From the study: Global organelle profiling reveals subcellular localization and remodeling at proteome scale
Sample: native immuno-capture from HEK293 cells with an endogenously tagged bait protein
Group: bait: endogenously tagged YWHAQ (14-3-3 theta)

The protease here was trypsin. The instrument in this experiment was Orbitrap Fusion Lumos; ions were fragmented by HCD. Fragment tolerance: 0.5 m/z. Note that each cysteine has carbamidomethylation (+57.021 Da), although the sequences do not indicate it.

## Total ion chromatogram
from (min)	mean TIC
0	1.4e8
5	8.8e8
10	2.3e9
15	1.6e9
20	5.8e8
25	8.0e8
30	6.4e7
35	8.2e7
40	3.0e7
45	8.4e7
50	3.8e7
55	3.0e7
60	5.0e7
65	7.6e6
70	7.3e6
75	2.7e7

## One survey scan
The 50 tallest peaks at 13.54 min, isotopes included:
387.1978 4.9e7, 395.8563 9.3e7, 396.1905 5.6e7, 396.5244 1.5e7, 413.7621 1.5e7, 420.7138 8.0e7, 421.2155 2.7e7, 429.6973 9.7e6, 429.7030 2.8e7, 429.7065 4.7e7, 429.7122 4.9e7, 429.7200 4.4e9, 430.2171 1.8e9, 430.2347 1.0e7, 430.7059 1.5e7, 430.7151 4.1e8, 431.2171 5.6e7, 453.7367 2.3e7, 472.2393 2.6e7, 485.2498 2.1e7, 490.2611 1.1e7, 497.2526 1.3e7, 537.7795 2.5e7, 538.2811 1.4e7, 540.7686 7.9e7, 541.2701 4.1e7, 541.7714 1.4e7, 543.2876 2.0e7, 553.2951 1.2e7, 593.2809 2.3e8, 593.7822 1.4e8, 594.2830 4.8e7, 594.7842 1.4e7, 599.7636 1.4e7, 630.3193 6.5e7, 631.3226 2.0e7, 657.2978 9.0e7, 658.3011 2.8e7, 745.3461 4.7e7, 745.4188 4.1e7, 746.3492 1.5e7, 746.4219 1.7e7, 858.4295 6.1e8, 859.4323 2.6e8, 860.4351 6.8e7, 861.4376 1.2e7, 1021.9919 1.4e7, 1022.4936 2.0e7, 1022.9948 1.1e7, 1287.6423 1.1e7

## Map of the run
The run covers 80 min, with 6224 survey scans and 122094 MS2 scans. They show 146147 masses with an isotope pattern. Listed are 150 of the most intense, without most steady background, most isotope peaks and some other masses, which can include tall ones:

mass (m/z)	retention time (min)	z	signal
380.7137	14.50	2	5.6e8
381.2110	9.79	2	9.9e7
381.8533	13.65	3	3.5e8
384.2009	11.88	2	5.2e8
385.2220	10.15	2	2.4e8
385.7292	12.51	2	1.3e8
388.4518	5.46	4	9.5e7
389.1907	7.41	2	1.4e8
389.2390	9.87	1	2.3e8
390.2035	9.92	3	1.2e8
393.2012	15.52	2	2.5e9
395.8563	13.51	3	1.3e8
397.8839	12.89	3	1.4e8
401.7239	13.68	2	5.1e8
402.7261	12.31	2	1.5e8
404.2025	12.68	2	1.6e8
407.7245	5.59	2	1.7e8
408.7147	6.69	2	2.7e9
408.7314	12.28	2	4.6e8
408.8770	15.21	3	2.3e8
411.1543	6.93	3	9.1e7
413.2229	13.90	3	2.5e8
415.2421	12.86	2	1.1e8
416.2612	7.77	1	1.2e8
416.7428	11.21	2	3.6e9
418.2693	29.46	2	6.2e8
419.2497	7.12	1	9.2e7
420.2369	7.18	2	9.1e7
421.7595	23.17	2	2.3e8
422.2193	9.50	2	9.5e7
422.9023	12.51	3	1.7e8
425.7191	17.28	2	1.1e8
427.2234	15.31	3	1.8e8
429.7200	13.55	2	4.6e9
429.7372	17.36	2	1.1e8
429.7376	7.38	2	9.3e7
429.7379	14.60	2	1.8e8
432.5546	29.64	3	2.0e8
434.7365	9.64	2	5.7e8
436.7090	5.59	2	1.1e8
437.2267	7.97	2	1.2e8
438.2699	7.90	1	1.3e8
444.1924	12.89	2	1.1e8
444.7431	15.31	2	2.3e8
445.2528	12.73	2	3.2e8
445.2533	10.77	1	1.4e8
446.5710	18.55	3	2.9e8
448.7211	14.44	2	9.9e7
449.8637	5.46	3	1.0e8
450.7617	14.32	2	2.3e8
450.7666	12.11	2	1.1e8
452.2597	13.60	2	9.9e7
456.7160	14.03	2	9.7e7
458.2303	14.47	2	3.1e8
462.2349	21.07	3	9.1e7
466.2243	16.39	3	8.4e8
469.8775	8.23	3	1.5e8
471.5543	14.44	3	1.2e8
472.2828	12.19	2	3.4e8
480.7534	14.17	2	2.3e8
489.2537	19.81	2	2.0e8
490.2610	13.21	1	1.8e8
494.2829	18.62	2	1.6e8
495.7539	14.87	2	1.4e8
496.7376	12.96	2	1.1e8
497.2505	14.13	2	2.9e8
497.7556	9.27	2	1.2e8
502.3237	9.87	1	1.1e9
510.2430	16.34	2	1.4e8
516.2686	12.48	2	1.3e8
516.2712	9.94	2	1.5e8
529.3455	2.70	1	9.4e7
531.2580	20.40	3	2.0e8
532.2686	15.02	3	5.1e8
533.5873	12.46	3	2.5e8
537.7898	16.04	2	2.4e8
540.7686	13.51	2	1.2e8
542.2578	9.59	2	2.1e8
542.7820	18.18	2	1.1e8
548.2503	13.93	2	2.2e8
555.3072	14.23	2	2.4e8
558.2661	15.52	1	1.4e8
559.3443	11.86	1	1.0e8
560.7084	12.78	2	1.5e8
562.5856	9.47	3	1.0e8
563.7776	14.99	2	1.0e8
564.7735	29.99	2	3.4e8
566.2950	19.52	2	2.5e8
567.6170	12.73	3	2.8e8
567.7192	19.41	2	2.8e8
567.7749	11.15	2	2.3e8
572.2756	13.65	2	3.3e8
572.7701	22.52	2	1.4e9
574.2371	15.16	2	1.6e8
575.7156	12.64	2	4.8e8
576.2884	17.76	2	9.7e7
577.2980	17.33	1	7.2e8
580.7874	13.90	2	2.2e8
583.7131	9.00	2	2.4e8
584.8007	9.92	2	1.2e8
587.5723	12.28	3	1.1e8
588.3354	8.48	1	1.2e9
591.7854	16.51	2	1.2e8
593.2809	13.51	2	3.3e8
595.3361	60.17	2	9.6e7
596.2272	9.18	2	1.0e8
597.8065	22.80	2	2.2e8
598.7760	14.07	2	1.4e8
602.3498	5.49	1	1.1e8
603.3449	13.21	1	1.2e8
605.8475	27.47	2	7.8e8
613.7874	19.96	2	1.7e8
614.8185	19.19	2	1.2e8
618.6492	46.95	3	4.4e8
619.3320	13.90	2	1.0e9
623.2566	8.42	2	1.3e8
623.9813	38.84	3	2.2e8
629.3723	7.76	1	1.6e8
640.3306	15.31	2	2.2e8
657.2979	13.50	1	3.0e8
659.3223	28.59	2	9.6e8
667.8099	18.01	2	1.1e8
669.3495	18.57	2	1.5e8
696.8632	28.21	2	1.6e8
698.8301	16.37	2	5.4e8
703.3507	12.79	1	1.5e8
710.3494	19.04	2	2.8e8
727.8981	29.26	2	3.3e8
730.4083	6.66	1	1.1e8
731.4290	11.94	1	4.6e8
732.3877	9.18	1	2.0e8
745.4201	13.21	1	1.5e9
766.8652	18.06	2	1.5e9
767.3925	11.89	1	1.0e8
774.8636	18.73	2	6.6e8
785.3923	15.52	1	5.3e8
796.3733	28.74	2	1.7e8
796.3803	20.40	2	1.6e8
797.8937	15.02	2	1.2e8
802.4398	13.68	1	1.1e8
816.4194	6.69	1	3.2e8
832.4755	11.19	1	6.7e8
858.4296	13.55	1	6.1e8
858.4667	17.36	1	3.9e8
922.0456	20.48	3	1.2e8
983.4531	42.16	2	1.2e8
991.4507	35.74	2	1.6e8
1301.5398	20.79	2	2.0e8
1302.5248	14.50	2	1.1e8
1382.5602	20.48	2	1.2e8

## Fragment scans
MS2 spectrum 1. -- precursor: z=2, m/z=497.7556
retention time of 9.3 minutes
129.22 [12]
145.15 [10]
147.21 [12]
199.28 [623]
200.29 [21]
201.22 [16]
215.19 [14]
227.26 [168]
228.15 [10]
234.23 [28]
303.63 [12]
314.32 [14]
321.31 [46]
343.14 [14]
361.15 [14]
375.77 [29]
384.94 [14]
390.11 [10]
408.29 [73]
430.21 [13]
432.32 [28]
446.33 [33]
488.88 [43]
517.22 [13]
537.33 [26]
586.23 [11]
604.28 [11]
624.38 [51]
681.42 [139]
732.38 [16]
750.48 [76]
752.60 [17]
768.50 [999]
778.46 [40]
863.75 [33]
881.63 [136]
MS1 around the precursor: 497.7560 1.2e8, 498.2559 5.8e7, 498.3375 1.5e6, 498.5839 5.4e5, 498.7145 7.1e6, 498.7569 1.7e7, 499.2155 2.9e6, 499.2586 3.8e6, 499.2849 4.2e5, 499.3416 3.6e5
Ranking:
- LLSGSESSSK (confidence 0.99)
From: Protein FAM133B (FAM133B, Q5BKY9)
Fragment assignments: 147.21 -> y1+ +K, 234.23 -> y2+ +S, 321.31 -> y3+ +S, 408.29 -> y4+ +S, 537.33 -> y5+ +E, 624.38 -> y6+ +S, 681.42 -> y7+ +G, 768.50 -> y8+ +S, 881.63 -> y9+ +L, 227.26 -> b2+ +LL, 750.48 -> y8-H2O+, 375.77 -> y8-H2O++, 432.32 -> y9-H2O++, 199.28 -> a2+, 488.88 -> prec-H2O++

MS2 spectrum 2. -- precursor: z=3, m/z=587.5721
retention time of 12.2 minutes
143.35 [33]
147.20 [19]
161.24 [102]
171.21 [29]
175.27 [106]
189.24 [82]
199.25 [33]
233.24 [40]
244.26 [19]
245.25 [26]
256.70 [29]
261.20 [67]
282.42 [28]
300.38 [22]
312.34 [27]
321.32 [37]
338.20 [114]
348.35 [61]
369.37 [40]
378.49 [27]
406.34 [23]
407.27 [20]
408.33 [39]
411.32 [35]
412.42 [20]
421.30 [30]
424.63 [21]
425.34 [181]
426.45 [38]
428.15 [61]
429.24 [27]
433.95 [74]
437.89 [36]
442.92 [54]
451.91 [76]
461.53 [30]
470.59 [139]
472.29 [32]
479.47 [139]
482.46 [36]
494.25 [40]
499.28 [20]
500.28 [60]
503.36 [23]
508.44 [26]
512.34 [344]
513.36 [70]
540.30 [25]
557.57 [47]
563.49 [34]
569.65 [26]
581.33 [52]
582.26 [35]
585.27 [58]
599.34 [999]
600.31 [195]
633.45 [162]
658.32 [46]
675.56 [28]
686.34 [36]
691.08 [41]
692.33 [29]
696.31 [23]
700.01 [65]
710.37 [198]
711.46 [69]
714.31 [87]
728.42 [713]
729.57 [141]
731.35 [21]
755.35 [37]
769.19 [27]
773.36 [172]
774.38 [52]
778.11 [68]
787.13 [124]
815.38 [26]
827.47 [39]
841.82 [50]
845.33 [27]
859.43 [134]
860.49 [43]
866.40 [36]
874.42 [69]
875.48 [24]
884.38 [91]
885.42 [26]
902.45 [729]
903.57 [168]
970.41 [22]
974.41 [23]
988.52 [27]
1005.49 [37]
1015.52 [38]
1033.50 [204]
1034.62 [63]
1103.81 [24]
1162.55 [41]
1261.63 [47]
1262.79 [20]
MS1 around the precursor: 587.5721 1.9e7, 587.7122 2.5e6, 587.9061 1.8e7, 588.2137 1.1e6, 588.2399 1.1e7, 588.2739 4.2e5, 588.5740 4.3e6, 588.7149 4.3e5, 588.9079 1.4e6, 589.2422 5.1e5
Ranking:
- STSSHGTDEMESSSYR (confidence 0.99)
From: PHD finger protein 6 (PHF6, Q8IWS0)
Fragment assignments: 175.27 -> y1+ +R, 338.20 -> y2+ +Y, 425.34 -> y3+ +S, 512.34 -> y4+ +S, 599.34 -> y5+ +S, 728.42 -> y6+ +E, 859.43 -> y7+ +M, 988.52 -> y8+ +E, 1261.63 -> y11+ +GTD, 700.01 -> y12++ +H, 787.13 -> y14++ +SS, 189.24 -> b2+ +ST, 500.28 -> b5+ +SSH, 658.32 -> b7+ +GT, 773.36 -> b8+ +D, 902.45 -> b9+ +E, 451.91 -> b9++, 1033.50 -> b10+ +M, 1162.55 -> b11+ +E, 408.33 -> y3-NH3+, 710.37 -> y6-H2O+, 171.21 -> b2-H2O+, 755.35 -> b8-H2O+, 884.38 -> b9-H2O+, 1015.52 -> b10-H2O+, 161.24 -> a2+, 426.45 -> y3+ iso1, 513.36 -> y4+ iso1, 600.31 -> y5+ iso1, 729.57 -> y6+ iso1, 774.38 -> b8+ iso1, 860.49 -> y7+ iso1, 885.42 -> b9-H2O+ iso1, 903.57 -> b9+ iso1, 1034.62 -> b10+ iso1, 1262.79 -> y11+ iso1

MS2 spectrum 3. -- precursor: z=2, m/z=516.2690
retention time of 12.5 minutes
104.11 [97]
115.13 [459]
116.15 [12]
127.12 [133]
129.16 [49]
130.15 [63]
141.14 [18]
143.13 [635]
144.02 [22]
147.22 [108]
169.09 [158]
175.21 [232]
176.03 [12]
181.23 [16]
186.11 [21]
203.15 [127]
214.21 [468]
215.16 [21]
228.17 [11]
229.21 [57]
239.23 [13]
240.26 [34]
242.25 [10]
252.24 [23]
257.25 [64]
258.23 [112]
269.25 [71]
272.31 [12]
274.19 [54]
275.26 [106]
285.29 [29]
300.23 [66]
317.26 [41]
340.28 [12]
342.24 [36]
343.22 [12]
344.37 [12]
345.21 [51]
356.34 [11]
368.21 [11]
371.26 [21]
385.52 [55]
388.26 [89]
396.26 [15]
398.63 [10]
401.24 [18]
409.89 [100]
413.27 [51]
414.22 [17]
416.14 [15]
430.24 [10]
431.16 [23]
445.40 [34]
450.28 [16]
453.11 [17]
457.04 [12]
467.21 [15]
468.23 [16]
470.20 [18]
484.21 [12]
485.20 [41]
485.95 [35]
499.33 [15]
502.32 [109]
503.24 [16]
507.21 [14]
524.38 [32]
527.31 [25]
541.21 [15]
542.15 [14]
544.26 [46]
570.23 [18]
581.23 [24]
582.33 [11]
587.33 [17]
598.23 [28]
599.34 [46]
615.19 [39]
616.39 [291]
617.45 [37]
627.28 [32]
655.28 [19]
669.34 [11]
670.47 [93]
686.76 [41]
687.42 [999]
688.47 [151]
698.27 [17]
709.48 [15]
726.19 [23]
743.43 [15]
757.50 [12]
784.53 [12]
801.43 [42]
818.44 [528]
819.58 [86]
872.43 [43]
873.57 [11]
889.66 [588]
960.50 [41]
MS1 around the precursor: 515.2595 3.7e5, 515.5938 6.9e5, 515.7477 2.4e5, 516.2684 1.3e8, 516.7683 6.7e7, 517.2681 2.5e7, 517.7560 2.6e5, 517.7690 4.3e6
Ranking:
- AAAMANNLQK (confidence 0.99)
From: RNA-binding protein 39 (RBM39, Q14498)
Fragment assignments: 147.22 -> y1+ +K, 275.26 -> y2+ +Q, 388.26 -> y3+ +L, 502.32 -> y4+ +N, 616.39 -> y5+ +N, 687.42 -> y6+ +A, 818.44 -> y7+ +M, 409.89 -> y7++, 889.66 -> y8+ +A, 445.40 -> y8++, 960.50 -> y9+ +A, 143.13 -> b2+ +AA, 214.21 -> b3+ +A, 345.21 -> b4+ +M, 129.16 -> y1-H2O+, 130.15 -> y1-NH3+, 257.25 -> y2-H2O+, 258.23 -> y2-NH3+, 371.26 -> y3-NH3+, 599.34 -> y5-NH3+, 670.47 -> y6-NH3+, 801.43 -> y7-NH3+, 872.43 -> y8-NH3+, 627.28 -> b7-NH3+, 115.13 -> a2+, 186.11 -> a3+, 317.26 -> a4+, 104.11 -> imm M, 503.24 -> y4+ iso1, 617.45 -> y5+ iso1, 688.47 -> y6+ iso1, 819.58 -> y7+ iso1, 873.57 -> y8-NH3+ iso1

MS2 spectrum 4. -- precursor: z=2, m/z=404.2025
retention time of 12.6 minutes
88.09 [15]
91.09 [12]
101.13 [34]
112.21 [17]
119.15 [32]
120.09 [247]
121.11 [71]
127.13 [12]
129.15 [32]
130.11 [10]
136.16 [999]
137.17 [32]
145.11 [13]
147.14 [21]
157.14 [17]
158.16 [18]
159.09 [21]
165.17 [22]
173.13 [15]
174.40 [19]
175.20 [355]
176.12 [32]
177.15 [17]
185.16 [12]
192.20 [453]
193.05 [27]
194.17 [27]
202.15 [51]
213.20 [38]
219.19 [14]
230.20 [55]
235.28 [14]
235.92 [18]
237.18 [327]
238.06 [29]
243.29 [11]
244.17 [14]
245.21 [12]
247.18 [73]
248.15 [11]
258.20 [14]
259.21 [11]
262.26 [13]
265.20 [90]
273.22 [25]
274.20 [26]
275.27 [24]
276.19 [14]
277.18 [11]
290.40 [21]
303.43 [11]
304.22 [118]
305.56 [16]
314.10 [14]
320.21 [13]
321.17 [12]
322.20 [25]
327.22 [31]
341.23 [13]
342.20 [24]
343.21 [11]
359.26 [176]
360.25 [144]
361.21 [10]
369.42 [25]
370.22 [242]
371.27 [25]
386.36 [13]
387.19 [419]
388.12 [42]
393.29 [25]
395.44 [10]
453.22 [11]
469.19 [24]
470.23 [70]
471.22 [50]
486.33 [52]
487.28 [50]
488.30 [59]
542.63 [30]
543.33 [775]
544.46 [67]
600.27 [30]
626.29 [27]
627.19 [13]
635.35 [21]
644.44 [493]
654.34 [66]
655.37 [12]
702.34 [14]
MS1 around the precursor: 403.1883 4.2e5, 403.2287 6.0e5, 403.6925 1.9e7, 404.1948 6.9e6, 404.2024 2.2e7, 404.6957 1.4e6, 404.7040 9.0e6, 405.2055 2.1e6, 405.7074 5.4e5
Ranking:
- YTGVPDR (confidence 0.99)
Fragment assignments: 175.20 -> y1+ +R, 387.19 -> y3+ +PD, 486.33 -> y4+ +V, 543.33 -> y5+ +G, 644.44 -> y6+ +T, 265.20 -> b2+ +YT, 322.20 -> b3+ +G, 273.22 -> y2-NH3+, 370.22 -> y3-NH3+, 626.29 -> y6-H2O+, 247.18 -> b2-H2O+, 304.22 -> b3-H2O+, 237.18 -> a2+, 393.29 -> a4+, 371.27 -> y3-NH3+ iso1, 388.12 -> y3+ iso1, 544.46 -> y5+ iso1, 627.19 -> y6-H2O+ iso1

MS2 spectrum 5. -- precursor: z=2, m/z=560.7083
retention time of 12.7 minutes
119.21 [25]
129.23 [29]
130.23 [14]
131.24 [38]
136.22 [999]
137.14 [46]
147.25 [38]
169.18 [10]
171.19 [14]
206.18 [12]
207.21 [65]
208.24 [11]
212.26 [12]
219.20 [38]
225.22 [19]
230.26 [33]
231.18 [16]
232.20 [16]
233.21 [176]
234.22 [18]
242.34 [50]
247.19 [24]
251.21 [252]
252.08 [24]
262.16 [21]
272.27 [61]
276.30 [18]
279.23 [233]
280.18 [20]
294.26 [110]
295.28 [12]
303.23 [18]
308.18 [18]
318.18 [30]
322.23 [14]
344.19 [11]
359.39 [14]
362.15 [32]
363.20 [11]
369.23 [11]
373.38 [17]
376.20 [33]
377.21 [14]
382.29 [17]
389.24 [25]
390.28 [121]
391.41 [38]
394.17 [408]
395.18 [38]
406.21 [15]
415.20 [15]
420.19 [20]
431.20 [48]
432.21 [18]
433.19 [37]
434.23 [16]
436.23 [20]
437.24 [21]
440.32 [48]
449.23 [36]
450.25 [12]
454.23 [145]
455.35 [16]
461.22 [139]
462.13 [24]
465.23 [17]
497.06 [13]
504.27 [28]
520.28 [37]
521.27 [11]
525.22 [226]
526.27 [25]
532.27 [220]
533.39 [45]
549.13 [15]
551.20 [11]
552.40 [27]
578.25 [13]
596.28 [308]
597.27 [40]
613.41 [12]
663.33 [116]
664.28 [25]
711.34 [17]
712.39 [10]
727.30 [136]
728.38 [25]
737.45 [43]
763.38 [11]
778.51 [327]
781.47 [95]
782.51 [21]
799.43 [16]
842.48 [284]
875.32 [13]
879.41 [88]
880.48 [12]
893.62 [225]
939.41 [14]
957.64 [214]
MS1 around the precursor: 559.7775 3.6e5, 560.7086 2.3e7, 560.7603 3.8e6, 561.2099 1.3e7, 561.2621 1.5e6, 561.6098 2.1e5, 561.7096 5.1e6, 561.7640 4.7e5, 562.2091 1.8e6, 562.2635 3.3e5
Ranking:
- YDDMAACM(ox)K (confidence 0.99)
From: 14-3-3 protein zeta/delta (YWHAZ, P63104)
Fragment assignments: 147.25 -> y1+ +K, 294.26 -> y2+ +M(ox), 454.23 -> y3+ +C, 596.28 -> y5+ +AA, 727.30 -> y6+ +M, 842.48 -> y7+ +D, 279.23 -> b2+ +YD, 394.17 -> b3+ +D, 129.23 -> y1-H2O+, 437.24 -> y3-NH3+, 376.20 -> b3-H2O+, 251.21 -> a2+, 525.22 -> y4+ or b4+, 395.18 -> b3+ iso1, 455.35 -> y3+ iso1, 597.27 -> y5+ iso1, 728.38 -> y6+ iso1

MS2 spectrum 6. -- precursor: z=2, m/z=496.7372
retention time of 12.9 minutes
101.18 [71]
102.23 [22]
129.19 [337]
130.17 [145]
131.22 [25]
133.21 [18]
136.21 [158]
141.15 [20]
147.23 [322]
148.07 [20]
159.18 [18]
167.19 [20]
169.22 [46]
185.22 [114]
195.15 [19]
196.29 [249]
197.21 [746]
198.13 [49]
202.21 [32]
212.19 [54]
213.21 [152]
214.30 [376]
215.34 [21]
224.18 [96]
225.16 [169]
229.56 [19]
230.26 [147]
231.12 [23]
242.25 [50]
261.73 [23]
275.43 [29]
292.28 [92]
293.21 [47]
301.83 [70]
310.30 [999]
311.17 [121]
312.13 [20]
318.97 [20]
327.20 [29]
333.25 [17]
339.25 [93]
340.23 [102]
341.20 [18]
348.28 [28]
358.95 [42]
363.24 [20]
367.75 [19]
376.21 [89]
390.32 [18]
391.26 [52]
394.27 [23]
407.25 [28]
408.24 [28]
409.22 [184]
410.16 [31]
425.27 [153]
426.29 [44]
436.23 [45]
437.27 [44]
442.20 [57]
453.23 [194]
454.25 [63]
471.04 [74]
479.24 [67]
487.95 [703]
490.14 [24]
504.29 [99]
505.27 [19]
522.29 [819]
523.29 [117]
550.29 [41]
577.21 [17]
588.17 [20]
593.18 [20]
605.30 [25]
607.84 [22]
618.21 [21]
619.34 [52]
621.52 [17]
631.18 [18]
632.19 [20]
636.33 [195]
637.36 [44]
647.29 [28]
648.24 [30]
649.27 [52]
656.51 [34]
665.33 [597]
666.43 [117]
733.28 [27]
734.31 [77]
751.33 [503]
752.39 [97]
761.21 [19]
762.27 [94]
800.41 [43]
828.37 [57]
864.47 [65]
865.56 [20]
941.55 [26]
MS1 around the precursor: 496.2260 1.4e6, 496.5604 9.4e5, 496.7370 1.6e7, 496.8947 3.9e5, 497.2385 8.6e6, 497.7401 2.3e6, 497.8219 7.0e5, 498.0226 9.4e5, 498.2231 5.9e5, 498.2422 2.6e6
Ranking:
- QIDNPDYK (confidence 0.99)
From: Calreticulin (CALR, P27797)
Fragment assignments: 147.23 -> y1+ +K, 310.30 -> y2+ +Y, 425.27 -> y3+ +D, 522.29 -> y4+ +P, 636.33 -> y5+ +N, 751.33 -> y6+ +D, 376.21 -> y6++, 864.47 -> y7+ +I, 242.25 -> b2+ +QI, 129.19 -> y1-H2O+, 292.28 -> y2-H2O+, 407.25 -> y3-H2O+, 504.29 -> y4-H2O+, 619.34 -> y5-NH3+, 733.28 -> y6-H2O+, 734.31 -> y6-NH3+, 224.18 -> b2-H2O+, 225.16 -> b2-NH3+, 339.25 -> b3-H2O+, 340.23 -> b3-NH3+, 453.23 -> b4-H2O+, 550.29 -> b5-H2O+, 665.33 -> b6-H2O+, 828.37 -> b7-H2O+, 101.18 -> a1+, 214.30 -> a2+, 487.95 -> prec-H2O++, 136.21 -> imm Y, 426.29 -> y3+ iso1, 523.29 -> y4+ iso1, 637.36 -> y5+ iso1, 666.43 -> b6-H2O+ iso1, 752.39 -> y6+ iso1, 865.56 -> y7+ iso1

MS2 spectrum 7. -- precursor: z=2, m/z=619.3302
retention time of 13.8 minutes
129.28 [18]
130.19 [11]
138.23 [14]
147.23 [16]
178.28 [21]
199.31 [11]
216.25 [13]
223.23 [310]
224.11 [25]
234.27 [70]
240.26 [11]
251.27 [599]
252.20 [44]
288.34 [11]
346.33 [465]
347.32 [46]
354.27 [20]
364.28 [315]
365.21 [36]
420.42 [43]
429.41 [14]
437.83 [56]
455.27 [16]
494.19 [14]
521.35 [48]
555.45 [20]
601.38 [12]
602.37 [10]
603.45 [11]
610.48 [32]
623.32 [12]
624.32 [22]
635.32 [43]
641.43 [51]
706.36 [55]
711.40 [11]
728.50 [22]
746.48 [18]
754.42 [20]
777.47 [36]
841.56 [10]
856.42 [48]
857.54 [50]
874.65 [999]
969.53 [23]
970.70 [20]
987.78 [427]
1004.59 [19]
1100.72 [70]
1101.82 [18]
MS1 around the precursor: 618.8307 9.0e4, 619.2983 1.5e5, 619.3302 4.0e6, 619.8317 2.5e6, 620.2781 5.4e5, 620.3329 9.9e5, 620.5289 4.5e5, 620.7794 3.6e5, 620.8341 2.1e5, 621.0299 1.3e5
Ranking:
- HLIPAANTGESK (confidence 0.99)
From: 14-3-3 protein epsilon (YWHAE, P62258)
Fragment assignments: 234.27 -> y2+ +SK, 420.42 -> y4+ +GE, 521.35 -> y5+ +T, 635.32 -> y6+ +N, 706.36 -> y7+ +A, 777.47 -> y8+ +A, 874.65 -> y9+ +P, 437.83 -> y9++, 987.78 -> y10+ +I, 1100.72 -> y11+ +L, 251.27 -> b2+ +HL, 364.28 -> b3+ +I, 856.42 -> y9-H2O+, 969.53 -> y10-H2O+, 346.33 -> b3-H2O+, 223.23 -> a2+, 610.48 -> prec-H2O++, 365.21 -> b3+ iso1, 1101.82 -> y11+ iso1

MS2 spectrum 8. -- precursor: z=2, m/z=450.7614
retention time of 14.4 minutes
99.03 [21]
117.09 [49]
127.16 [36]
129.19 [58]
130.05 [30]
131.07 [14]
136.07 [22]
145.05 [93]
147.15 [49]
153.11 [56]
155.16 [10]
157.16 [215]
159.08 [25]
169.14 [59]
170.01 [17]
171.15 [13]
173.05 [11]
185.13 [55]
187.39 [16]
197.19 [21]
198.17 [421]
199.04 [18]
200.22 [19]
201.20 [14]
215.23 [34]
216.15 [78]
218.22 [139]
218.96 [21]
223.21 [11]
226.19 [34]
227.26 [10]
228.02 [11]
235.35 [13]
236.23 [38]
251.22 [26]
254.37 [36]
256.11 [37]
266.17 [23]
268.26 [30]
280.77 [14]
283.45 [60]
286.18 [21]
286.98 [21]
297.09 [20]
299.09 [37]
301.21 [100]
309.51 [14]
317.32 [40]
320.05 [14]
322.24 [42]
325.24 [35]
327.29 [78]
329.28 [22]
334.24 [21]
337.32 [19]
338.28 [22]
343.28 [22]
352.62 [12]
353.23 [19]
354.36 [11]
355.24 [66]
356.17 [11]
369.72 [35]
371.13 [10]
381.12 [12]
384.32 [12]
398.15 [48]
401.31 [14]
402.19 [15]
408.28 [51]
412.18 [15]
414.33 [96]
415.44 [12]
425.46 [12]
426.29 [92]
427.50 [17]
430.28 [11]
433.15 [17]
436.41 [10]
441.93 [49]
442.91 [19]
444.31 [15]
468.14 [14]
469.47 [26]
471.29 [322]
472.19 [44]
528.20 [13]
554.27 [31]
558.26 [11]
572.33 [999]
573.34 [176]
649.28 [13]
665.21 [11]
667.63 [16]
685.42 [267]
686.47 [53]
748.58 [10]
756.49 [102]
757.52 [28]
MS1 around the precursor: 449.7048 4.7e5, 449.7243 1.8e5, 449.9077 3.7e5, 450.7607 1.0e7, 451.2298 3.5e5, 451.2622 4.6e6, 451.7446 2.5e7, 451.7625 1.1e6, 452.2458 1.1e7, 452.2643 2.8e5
Ranking:
- GSAITGPVAK (confidence 0.99)
From: Large ribosomal subunit protein uL14 (RPL23, P62829)
Fragment assignments: 147.15 -> y1+ +K, 218.22 -> y2+ +A, 317.32 -> y3+ +V, 414.33 -> y4+ +P, 471.29 -> y5+ +G, 572.33 -> y6+ +T, 685.42 -> y7+ +I, 756.49 -> y8+ +A, 145.05 -> b2+ +GS, 216.15 -> b3+ +A, 329.28 -> b4+ +I, 129.19 -> y1-H2O+, 554.27 -> y6-H2O+, 127.16 -> b2-H2O+, 198.17 -> b3-H2O+, 117.09 -> a2+, 301.21 -> a4+, 415.44 -> y4+ iso1, 472.19 -> y5+ iso1, 573.34 -> y6+ iso1, 686.47 -> y7+ iso1, 757.52 -> y8+ iso1

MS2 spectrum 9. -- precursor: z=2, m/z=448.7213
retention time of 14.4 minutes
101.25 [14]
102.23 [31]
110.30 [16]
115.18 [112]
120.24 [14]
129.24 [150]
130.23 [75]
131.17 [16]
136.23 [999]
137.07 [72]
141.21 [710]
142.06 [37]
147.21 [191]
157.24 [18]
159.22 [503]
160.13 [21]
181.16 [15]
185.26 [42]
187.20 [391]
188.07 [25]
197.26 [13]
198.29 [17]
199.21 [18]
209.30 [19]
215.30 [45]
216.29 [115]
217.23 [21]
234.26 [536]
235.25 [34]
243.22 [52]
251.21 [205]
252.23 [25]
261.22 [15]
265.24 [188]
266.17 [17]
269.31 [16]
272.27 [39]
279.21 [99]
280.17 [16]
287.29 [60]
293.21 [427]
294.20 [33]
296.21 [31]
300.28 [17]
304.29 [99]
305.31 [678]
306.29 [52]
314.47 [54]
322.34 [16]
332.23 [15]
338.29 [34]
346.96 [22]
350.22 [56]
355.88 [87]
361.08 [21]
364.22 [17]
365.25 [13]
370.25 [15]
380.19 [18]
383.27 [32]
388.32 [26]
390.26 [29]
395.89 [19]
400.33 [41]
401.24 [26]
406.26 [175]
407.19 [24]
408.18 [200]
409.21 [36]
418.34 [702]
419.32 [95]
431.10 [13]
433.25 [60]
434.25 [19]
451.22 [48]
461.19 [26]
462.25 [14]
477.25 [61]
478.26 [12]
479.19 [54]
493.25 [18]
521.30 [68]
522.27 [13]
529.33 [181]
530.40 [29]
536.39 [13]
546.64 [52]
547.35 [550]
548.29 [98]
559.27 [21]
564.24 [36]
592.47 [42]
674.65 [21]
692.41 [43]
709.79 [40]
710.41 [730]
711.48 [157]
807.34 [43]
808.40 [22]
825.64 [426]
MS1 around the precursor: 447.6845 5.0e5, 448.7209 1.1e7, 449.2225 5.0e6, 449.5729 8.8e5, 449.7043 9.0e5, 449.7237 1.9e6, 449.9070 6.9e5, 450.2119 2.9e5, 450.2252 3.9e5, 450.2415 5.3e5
Ranking:
- ADYEIASK (confidence 0.99)
From: Putative RNA-binding protein Luc7-like 2 (LUC7L2, Q9Y383) (or a close relative)
Fragment assignments: 147.21 -> y1+ +K, 234.26 -> y2+ +S, 305.31 -> y3+ +A, 418.34 -> y4+ +I, 547.35 -> y5+ +E, 710.41 -> y6+ +Y, 355.88 -> y6++, 825.64 -> y7+ +D, 187.20 -> b2+ +AD, 350.22 -> b3+ +Y, 479.19 -> b4+ +E, 592.47 -> b5+ +I, 129.24 -> y1-H2O+, 216.29 -> y2-H2O+, 287.29 -> y3-H2O+, 400.33 -> y4-H2O+, 529.33 -> y5-H2O+, 265.24 -> y5-H2O++, 692.41 -> y6-H2O+, 461.19 -> b4-H2O+, 159.22 -> a2+, 136.23 -> imm Y, 419.32 -> y4+ iso1, 548.29 -> y5+ iso1, 711.48 -> y6+ iso1

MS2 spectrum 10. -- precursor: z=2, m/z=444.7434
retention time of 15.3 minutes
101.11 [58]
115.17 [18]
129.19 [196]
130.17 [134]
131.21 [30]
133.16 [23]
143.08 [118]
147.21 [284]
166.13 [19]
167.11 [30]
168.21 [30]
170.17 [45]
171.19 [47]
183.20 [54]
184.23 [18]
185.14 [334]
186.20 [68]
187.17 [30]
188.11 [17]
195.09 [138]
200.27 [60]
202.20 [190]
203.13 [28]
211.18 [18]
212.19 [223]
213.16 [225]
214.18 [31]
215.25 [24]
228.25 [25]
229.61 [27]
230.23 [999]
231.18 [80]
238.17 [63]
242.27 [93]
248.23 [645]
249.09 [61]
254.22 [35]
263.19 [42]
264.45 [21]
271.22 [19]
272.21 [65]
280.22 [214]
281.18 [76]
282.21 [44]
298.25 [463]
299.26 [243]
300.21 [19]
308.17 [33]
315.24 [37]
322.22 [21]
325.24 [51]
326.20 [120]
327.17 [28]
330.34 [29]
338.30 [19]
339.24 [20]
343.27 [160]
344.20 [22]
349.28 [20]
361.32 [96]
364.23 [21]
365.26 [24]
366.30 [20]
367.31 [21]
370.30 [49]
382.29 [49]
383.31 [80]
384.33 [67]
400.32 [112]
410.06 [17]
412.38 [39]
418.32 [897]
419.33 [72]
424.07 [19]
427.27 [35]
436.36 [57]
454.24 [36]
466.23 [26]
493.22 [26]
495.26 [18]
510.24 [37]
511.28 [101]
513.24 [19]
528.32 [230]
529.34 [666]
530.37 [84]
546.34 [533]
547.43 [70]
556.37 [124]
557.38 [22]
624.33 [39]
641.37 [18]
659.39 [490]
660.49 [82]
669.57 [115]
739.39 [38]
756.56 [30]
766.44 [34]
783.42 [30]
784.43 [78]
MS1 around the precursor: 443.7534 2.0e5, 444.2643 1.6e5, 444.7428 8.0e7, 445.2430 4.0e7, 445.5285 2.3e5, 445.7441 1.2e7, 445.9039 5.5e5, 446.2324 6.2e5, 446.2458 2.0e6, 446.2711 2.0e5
Ranking:
- DNIQGITK (confidence 0.99)
From: Histone H4 (H4C1, P62805) (or a close relative)
Fragment assignments: 147.21 -> y1+ +K, 248.23 -> y2+ +T, 361.32 -> y3+ +I, 418.32 -> y4+ +G, 546.34 -> y5+ +Q, 659.39 -> y6+ +I, 230.23 -> b2+ +DN, 343.27 -> b3+ +I, 528.32 -> b5+ +QG, 129.19 -> y1-H2O+, 400.32 -> y4-H2O+, 529.34 -> y5-NH3+, 212.19 -> b2-H2O+, 213.16 -> b2-NH3+, 325.24 -> b3-H2O+, 326.20 -> b3-NH3+, 454.24 -> b4-NH3+, 510.24 -> b5-H2O+, 511.28 -> b5-NH3+, 624.33 -> b6-NH3+, 202.20 -> a2+, 315.24 -> a3+, 419.33 -> y4+ iso1, 530.37 -> y5-NH3+ iso1, 547.43 -> y5+ iso1, 660.49 -> y6+ iso1

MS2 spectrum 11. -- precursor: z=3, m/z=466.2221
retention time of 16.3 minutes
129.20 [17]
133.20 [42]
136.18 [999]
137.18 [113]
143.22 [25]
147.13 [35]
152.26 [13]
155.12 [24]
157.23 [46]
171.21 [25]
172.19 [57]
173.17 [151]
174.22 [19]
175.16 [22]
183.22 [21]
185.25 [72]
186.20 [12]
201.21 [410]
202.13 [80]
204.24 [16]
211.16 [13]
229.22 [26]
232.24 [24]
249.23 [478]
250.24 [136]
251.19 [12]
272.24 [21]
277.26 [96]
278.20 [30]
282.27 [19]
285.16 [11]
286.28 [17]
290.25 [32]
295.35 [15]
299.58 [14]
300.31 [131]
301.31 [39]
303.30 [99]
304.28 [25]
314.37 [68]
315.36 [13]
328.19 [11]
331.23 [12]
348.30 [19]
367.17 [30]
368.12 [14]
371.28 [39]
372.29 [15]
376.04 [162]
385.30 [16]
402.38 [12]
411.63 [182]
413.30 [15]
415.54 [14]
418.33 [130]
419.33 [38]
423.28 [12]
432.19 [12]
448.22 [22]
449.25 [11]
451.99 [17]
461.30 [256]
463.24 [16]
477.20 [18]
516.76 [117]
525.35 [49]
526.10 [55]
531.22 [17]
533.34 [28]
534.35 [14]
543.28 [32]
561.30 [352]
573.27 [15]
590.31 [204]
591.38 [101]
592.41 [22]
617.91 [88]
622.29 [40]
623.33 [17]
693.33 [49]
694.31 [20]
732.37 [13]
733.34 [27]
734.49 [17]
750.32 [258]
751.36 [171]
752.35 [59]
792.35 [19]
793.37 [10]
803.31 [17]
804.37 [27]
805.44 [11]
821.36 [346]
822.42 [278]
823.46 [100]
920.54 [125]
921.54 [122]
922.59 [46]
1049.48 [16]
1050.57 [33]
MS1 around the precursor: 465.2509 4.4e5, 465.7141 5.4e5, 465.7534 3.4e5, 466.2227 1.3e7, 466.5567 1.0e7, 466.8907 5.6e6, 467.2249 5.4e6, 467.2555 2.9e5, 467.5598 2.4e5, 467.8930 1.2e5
Ranking:
- YLAEVACGDDRK (confidence 0.99)
From: 14-3-3 protein theta (YWHAQ, P27348)
Fragment assignments: 147.13 -> y1+ +K, 303.30 -> y2+ +R, 418.33 -> y3+ +D, 533.34 -> y4+ +D, 590.31 -> y5+ +G, 750.32 -> y6+ +C, 376.04 -> y6++, 821.36 -> y7+ +A, 920.54 -> y8+ +V, 525.35 -> y9++ +E, 277.26 -> b2+ +YL, 733.34 -> y6-NH3+, 804.37 -> y7-NH3+, 249.23 -> a2+, 136.18 -> imm Y, 419.33 -> y3+ iso1, 591.38 -> y5+ iso1, 805.44 -> y7-NH3+ iso1

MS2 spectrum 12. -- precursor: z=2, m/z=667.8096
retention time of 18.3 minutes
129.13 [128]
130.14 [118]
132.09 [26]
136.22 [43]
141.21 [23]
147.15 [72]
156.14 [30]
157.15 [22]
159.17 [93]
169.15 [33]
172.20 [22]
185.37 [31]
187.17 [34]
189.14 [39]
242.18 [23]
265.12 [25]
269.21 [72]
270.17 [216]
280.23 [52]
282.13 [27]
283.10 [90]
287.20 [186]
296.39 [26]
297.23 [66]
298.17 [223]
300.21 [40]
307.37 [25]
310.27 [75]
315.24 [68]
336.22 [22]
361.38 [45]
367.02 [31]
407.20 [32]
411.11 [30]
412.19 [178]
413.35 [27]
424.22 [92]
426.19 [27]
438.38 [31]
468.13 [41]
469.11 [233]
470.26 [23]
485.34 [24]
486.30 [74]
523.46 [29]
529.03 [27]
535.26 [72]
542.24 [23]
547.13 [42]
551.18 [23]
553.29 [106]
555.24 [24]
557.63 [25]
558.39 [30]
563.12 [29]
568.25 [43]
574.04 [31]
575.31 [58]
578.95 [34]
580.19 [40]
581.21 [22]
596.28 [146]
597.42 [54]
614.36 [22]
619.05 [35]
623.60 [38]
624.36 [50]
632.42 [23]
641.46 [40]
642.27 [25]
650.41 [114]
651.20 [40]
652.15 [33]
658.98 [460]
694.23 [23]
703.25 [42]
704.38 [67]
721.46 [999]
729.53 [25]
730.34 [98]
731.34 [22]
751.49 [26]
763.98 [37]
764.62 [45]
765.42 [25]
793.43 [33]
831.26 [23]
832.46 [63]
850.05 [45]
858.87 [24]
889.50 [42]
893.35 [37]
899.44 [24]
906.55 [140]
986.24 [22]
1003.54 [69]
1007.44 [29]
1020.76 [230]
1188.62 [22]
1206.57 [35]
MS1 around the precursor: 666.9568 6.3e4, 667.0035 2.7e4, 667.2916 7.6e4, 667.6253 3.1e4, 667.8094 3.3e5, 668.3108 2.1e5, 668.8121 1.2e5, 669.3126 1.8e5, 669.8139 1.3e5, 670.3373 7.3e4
Ranking:
- QWNGQPAENYK (confidence 0.99)
Fragment assignments: 147.15 -> y1+ +K, 310.27 -> y2+ +Y, 424.22 -> y3+ +N, 553.29 -> y4+ +E, 624.36 -> y5+ +A, 721.46 -> y6+ +P, 906.55 -> y8+ +GQ, 1206.57 -> y10+ +WN, 315.24 -> b2+ +QW, 486.30 -> b4+ +NG, 614.36 -> b5+ +Q, 129.13 -> y1-H2O+, 704.38 -> y6-NH3+, 832.46 -> y7-NH3+, 889.50 -> y8-NH3+, 1003.54 -> y9-NH3+, 297.23 -> b2-H2O+, 298.17 -> b2-NH3+, 412.19 -> b3-NH3+, 596.28 -> b5-H2O+, 1007.44 -> b9-H2O+, 287.20 -> a2+, 658.98 -> prec-H2O++, 136.22 -> imm Y, 159.17 -> imm W, 413.35 -> b3-NH3+ iso1

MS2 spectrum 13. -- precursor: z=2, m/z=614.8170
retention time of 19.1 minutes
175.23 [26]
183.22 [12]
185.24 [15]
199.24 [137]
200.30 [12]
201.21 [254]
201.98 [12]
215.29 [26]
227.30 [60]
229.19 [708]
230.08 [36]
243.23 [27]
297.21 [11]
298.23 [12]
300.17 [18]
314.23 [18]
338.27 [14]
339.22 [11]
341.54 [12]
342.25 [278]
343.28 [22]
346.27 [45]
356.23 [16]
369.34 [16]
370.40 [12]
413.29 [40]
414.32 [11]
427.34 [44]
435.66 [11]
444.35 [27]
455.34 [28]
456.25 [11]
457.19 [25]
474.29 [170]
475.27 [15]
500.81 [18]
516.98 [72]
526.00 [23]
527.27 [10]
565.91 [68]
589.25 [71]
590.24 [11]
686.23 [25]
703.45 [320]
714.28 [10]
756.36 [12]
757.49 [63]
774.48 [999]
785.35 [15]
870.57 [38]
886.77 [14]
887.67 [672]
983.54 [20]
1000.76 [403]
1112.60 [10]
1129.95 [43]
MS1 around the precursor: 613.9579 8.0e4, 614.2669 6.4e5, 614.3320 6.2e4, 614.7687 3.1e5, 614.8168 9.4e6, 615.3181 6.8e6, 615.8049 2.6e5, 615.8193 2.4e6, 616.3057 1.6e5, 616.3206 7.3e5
Ranking:
- VEIIANDQGNR (confidence 0.65)
- VEILANDQGNR (confidence 0.35)
I/L variants: identical fragment masses.
From: Endoplasmic reticulum chaperone BiP (HSPA5, P11021) (or a close relative)
Fragment assignments for the first candidate: 175.23 -> y1+ +R, 346.27 -> y3+ +GN, 474.29 -> y4+ +Q, 589.25 -> y5+ +D, 703.45 -> y6+ +N, 774.48 -> y7+ +A, 887.67 -> y8+ +I, 444.35 -> y8++, 1000.76 -> y9+ +I, 229.19 -> b2+ +VE, 342.25 -> b3+ +I, 455.34 -> b4+ +I, 757.49 -> y7-NH3+, 870.57 -> y8-NH3+, 983.54 -> y9-NH3+, 201.21 -> a2+, 427.34 -> a4+, 475.27 -> y4+ iso1, 590.24 -> y5+ iso1

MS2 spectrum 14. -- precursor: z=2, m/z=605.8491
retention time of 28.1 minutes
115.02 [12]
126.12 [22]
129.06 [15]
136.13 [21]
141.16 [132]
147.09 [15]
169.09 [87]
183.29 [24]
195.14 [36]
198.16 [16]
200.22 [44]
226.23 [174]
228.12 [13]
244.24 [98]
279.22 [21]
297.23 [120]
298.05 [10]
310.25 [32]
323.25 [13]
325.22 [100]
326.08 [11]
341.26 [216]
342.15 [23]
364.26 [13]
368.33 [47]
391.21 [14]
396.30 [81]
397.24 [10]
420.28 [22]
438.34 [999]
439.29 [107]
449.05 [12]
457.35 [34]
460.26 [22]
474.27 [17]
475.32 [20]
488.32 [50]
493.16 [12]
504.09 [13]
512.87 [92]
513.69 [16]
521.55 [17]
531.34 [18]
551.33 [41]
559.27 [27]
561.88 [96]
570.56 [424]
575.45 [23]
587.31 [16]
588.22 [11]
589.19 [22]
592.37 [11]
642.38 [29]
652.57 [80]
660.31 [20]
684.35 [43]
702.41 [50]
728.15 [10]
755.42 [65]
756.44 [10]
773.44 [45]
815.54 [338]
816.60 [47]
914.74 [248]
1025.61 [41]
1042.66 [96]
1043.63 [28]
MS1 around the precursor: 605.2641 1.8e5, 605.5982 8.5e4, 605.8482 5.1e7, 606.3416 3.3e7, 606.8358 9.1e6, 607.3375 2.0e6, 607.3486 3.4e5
Ranking:
- APQVYTIPPPK (confidence 0.90)
Fragment assignments: 244.24 -> y2+ +PK, 341.26 -> y3+ +P, 438.34 -> y4+ +P, 551.33 -> y5+ +I, 652.57 -> y6+ +T, 815.54 -> y7+ +Y, 914.74 -> y8+ +V, 1042.66 -> y9+ +Q, 570.56 -> y10++ +P, 169.09 -> b2+ +AP, 297.23 -> b3+ +Q, 396.30 -> b4+ +V, 559.27 -> b5+ +Y, 660.31 -> b6+ +T, 773.44 -> b7+ +I, 226.23 -> y2-H2O+, 420.28 -> y4-H2O+, 1025.61 -> y9-NH3+, 512.87 -> y9-H2O++, 279.22 -> b3-H2O+, 642.38 -> b6-H2O+, 755.42 -> b7-H2O+, 141.16 -> a2+, 368.33 -> a4+, 136.13 -> imm Y, 397.24 -> b4+ iso1, 439.29 -> y4+ iso1, 816.60 -> y7+ iso1, 1043.63 -> y9+ iso1

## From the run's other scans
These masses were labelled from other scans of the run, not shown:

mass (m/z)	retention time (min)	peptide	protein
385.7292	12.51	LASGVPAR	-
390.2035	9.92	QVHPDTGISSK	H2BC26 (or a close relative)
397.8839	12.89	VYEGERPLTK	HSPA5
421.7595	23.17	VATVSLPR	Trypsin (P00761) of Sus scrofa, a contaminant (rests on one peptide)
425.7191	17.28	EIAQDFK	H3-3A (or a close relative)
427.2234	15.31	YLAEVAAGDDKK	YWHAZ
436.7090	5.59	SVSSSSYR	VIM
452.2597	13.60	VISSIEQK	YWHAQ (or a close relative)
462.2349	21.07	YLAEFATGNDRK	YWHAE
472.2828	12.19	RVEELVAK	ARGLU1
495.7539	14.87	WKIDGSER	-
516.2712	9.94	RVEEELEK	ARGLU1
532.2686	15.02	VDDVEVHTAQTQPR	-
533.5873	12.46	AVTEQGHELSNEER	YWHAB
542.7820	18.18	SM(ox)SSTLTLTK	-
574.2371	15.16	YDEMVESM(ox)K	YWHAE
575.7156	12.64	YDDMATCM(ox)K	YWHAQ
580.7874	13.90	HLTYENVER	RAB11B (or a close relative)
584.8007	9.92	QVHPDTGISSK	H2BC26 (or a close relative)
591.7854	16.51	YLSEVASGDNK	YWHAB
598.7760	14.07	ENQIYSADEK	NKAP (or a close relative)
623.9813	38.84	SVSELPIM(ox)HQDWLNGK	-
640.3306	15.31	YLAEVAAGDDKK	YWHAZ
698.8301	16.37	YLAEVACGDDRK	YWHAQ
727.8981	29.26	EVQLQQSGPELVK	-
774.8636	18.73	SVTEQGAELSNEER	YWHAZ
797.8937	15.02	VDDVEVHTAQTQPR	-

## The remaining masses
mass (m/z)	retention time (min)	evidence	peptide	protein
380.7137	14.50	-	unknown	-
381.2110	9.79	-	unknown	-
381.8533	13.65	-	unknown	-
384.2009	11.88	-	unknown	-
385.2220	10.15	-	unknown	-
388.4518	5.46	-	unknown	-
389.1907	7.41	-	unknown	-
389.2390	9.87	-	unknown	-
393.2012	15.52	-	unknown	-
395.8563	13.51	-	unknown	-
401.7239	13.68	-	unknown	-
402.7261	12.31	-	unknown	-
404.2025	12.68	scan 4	YTGVPDR	-
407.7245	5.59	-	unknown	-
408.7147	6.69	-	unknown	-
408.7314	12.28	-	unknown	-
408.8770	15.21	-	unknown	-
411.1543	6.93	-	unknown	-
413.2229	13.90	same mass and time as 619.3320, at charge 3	HLIPAANTGESK	YWHAE
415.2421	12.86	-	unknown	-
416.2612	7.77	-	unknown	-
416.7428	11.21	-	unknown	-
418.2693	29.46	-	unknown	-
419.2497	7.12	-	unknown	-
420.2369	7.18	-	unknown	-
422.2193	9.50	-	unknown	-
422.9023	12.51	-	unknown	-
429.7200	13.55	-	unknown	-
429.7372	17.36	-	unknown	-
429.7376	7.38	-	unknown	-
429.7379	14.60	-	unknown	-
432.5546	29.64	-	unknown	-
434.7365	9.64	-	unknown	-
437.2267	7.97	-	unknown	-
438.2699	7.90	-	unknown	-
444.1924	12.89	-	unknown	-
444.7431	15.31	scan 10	DNIQGITK	H4C1 (or a close relative)
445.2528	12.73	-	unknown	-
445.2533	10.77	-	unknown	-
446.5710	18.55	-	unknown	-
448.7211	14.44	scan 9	ADYEIASK	LUC7L2 (or a close relative)
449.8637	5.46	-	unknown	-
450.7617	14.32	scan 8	GSAITGPVAK	RPL23
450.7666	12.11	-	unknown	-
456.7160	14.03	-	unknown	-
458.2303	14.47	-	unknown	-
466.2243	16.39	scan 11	YLAEVACGDDRK	YWHAQ
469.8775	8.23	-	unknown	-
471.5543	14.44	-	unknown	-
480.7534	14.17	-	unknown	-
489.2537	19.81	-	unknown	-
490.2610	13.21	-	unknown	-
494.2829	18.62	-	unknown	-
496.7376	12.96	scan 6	QIDNPDYK	CALR
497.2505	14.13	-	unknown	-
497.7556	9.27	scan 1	LLSGSESSSK	FAM133B
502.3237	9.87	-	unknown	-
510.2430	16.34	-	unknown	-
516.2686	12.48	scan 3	AAAMANNLQK	RBM39
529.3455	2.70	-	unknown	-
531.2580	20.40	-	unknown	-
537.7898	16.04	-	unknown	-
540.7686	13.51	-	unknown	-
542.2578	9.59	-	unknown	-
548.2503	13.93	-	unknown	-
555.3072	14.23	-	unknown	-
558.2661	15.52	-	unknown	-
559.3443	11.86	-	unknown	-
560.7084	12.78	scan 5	YDDMAACM(ox)K	YWHAZ
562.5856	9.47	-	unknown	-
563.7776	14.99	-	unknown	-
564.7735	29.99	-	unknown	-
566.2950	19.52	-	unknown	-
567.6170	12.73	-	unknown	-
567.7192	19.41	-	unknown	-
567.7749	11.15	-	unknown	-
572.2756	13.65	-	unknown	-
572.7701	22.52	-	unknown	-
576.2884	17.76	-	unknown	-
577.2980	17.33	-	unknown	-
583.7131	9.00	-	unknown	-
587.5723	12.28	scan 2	STSSHGTDEMESSSYR	PHF6
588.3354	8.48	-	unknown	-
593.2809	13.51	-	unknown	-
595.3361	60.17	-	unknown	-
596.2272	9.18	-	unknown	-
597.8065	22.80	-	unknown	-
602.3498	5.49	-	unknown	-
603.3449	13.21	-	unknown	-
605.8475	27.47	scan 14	APQVYTIPPPK	-
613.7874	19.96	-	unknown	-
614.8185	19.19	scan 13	VEIIANDQGNR (I or L uncertain)	HSPA5 (or a close relative)
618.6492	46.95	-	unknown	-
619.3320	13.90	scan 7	HLIPAANTGESK	YWHAE
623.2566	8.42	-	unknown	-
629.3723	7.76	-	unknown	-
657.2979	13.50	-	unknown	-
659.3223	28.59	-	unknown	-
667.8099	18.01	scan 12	QWNGQPAENYK	-
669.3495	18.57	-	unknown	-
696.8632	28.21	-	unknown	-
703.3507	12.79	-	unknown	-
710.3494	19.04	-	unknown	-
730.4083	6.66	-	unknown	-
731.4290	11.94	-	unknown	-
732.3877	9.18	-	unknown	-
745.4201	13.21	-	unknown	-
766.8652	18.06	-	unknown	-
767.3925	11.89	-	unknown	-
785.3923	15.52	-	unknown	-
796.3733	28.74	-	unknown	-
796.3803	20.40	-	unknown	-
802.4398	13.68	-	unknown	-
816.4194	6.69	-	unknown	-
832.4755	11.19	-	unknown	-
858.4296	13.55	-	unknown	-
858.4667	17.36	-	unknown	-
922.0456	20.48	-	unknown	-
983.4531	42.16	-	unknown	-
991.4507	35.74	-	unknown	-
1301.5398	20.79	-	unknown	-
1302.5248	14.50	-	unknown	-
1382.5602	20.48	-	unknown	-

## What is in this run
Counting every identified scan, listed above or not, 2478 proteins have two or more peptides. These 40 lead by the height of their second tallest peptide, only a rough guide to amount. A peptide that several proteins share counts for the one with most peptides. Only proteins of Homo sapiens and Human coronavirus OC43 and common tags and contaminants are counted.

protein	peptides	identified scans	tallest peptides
14-3-3 protein theta (YWHAQ, P27348)	37	144	8.4e8 4.8e8 4.2e8
14-3-3 protein zeta/delta (YWHAZ, P63104)	17	77	6.6e8 2.2e8 1.5e8
14-3-3 protein epsilon (YWHAE, P62258)	40	112	1.0e9 1.6e8 9.1e7
Arginine and glutamate-rich protein 1 (ARGLU1, Q9NWB6)	7	7	3.4e8 1.5e8 4.4e7
ATP-dependent RNA helicase DDX3X (DDX3X, O00571)	45	88	1.5e8 1.4e8 7.4e7
Endoplasmic reticulum chaperone BiP (HSPA5, P11021)	32	48	1.4e8 1.2e8 6.0e7
14-3-3 protein beta/alpha (YWHAB, P31946)	8	16	2.5e8 1.2e8 8.5e6
14-3-3 protein gamma (YWHAG, P61981)	17	24	1.4e8 1.1e8 5.9e7
Vimentin (VIM, P08670)	31	45	1.1e8 8.5e7 7.1e7
RNA-binding protein 39 (RBM39, Q14498)	25	60	1.3e8 8.2e7 4.0e7
NF-kappa-B-activating protein (NKAP, Q8N5F7)	18	38	1.4e8 7.9e7 3.7e7
PHD finger protein 6 (PHF6, Q8IWS0)	26	69	1.1e8 7.7e7 2.0e7
Calreticulin (CALR, P27797)	20	47	1.1e8 6.9e7 4.5e7
Ras-related protein Rab-11B (RAB11B, Q15907)	14	21	2.2e8 6.9e7 6.2e7
Large ribosomal subunit protein uL14 (RPL23, P62829)	6	13	2.3e8 6.7e7 5.0e6
Putative RNA-binding protein Luc7-like 2 (LUC7L2, Q9Y383)	18	32	9.9e7 6.4e7 3.3e7
Protein disulfide-isomerase (P4HB, P07237)	35	48	8.2e7 6.0e7 4.1e7
Translation machinery-associated protein 16 (TMA16, Q96EY4)	9	13	8.7e7 5.3e7 1.3e6
Heat shock cognate 71 kDa protein (HSPA8, P11142)	24	39	4.3e7 4.3e7 1.4e7
Kinesin-1 heavy chain (KIF5B, P33176)	51	84	5.0e7 4.2e7 3.5e7
Endoplasmin (HSP90B1, P14625)	33	59	6.2e7 3.8e7 2.1e7
Calnexin (CANX, P27824)	26	47	5.9e7 3.8e7 2.5e7
Band 4.1-like protein 3 (EPB41L3, Q9Y2J2)	41	62	7.7e7 3.6e7 3.0e7
Protease 1 (P15636, Achromobacter lyticus), a common contaminant	31	65	4.9e7 3.4e7 2.8e7
Actin, cytoplasmic 2 (ACTG1, P63261)	23	53	1.4e8 3.4e7 2.6e7
Green fluorescent protein (GFP, P42212, Aequorea victoria)	10	18	5.9e7 3.2e7 1.2e7
SLIT-ROBO Rho GTPase-activating protein 2 (SRGAP2, O75044)	44	86	3.6e7 3.1e7 1.5e7
Protein disulfide-isomerase A4 (PDIA4, P13667)	33	55	6.0e7 3.1e7 2.2e7
Dolichyl-diphosphooligosaccharide--protein glycosyltransferase subunit 1 (RPN1, P04843)	29	43	3.9e7 3.1e7 2.7e7
Protein 4.1 (EPB41, P11171)	34	52	3.9e7 3.0e7 2.3e7
Serine/threonine-protein kinase PAK 4 (PAK4, O96013)	18	35	5.3e7 2.8e7 8.9e6
Insulin receptor substrate 4 (IRS4, O14654)	46	74	3.1e7 2.6e7 2.2e7
Rab11 family-interacting protein 1 (RAB11FIP1, Q6WKZ4)	38	66	2.8e7 2.5e7 2.2e7
Small ribosomal subunit protein eS7 (RPS7, P62081)	7	14	3.2e7 2.5e7 6.1e6
Small ribosomal subunit protein eS4, X isoform (RPS4X, P62701)	8	13	2.8e7 2.5e7 1.7e6
60 kDa heat shock protein, mitochondrial (HSPD1, P10809)	30	69	4.4e7 2.4e7 2.2e7
U2 snRNP-associated SURP motif-containing protein (U2SURP, O15042)	31	55	2.6e7 2.4e7 1.4e7
Serine/threonine-protein kinase MARK2 (MARK2, Q7KZI7)	46	65	2.5e7 2.3e7 2.1e7
Splicing factor 45 (RBM17, Q96I25)	16	26	6.8e7 2.3e7 6.6e6
Protein disulfide-isomerase A6 (PDIA6, Q15084)	18	21	5.7e7 2.3e7 8.1e5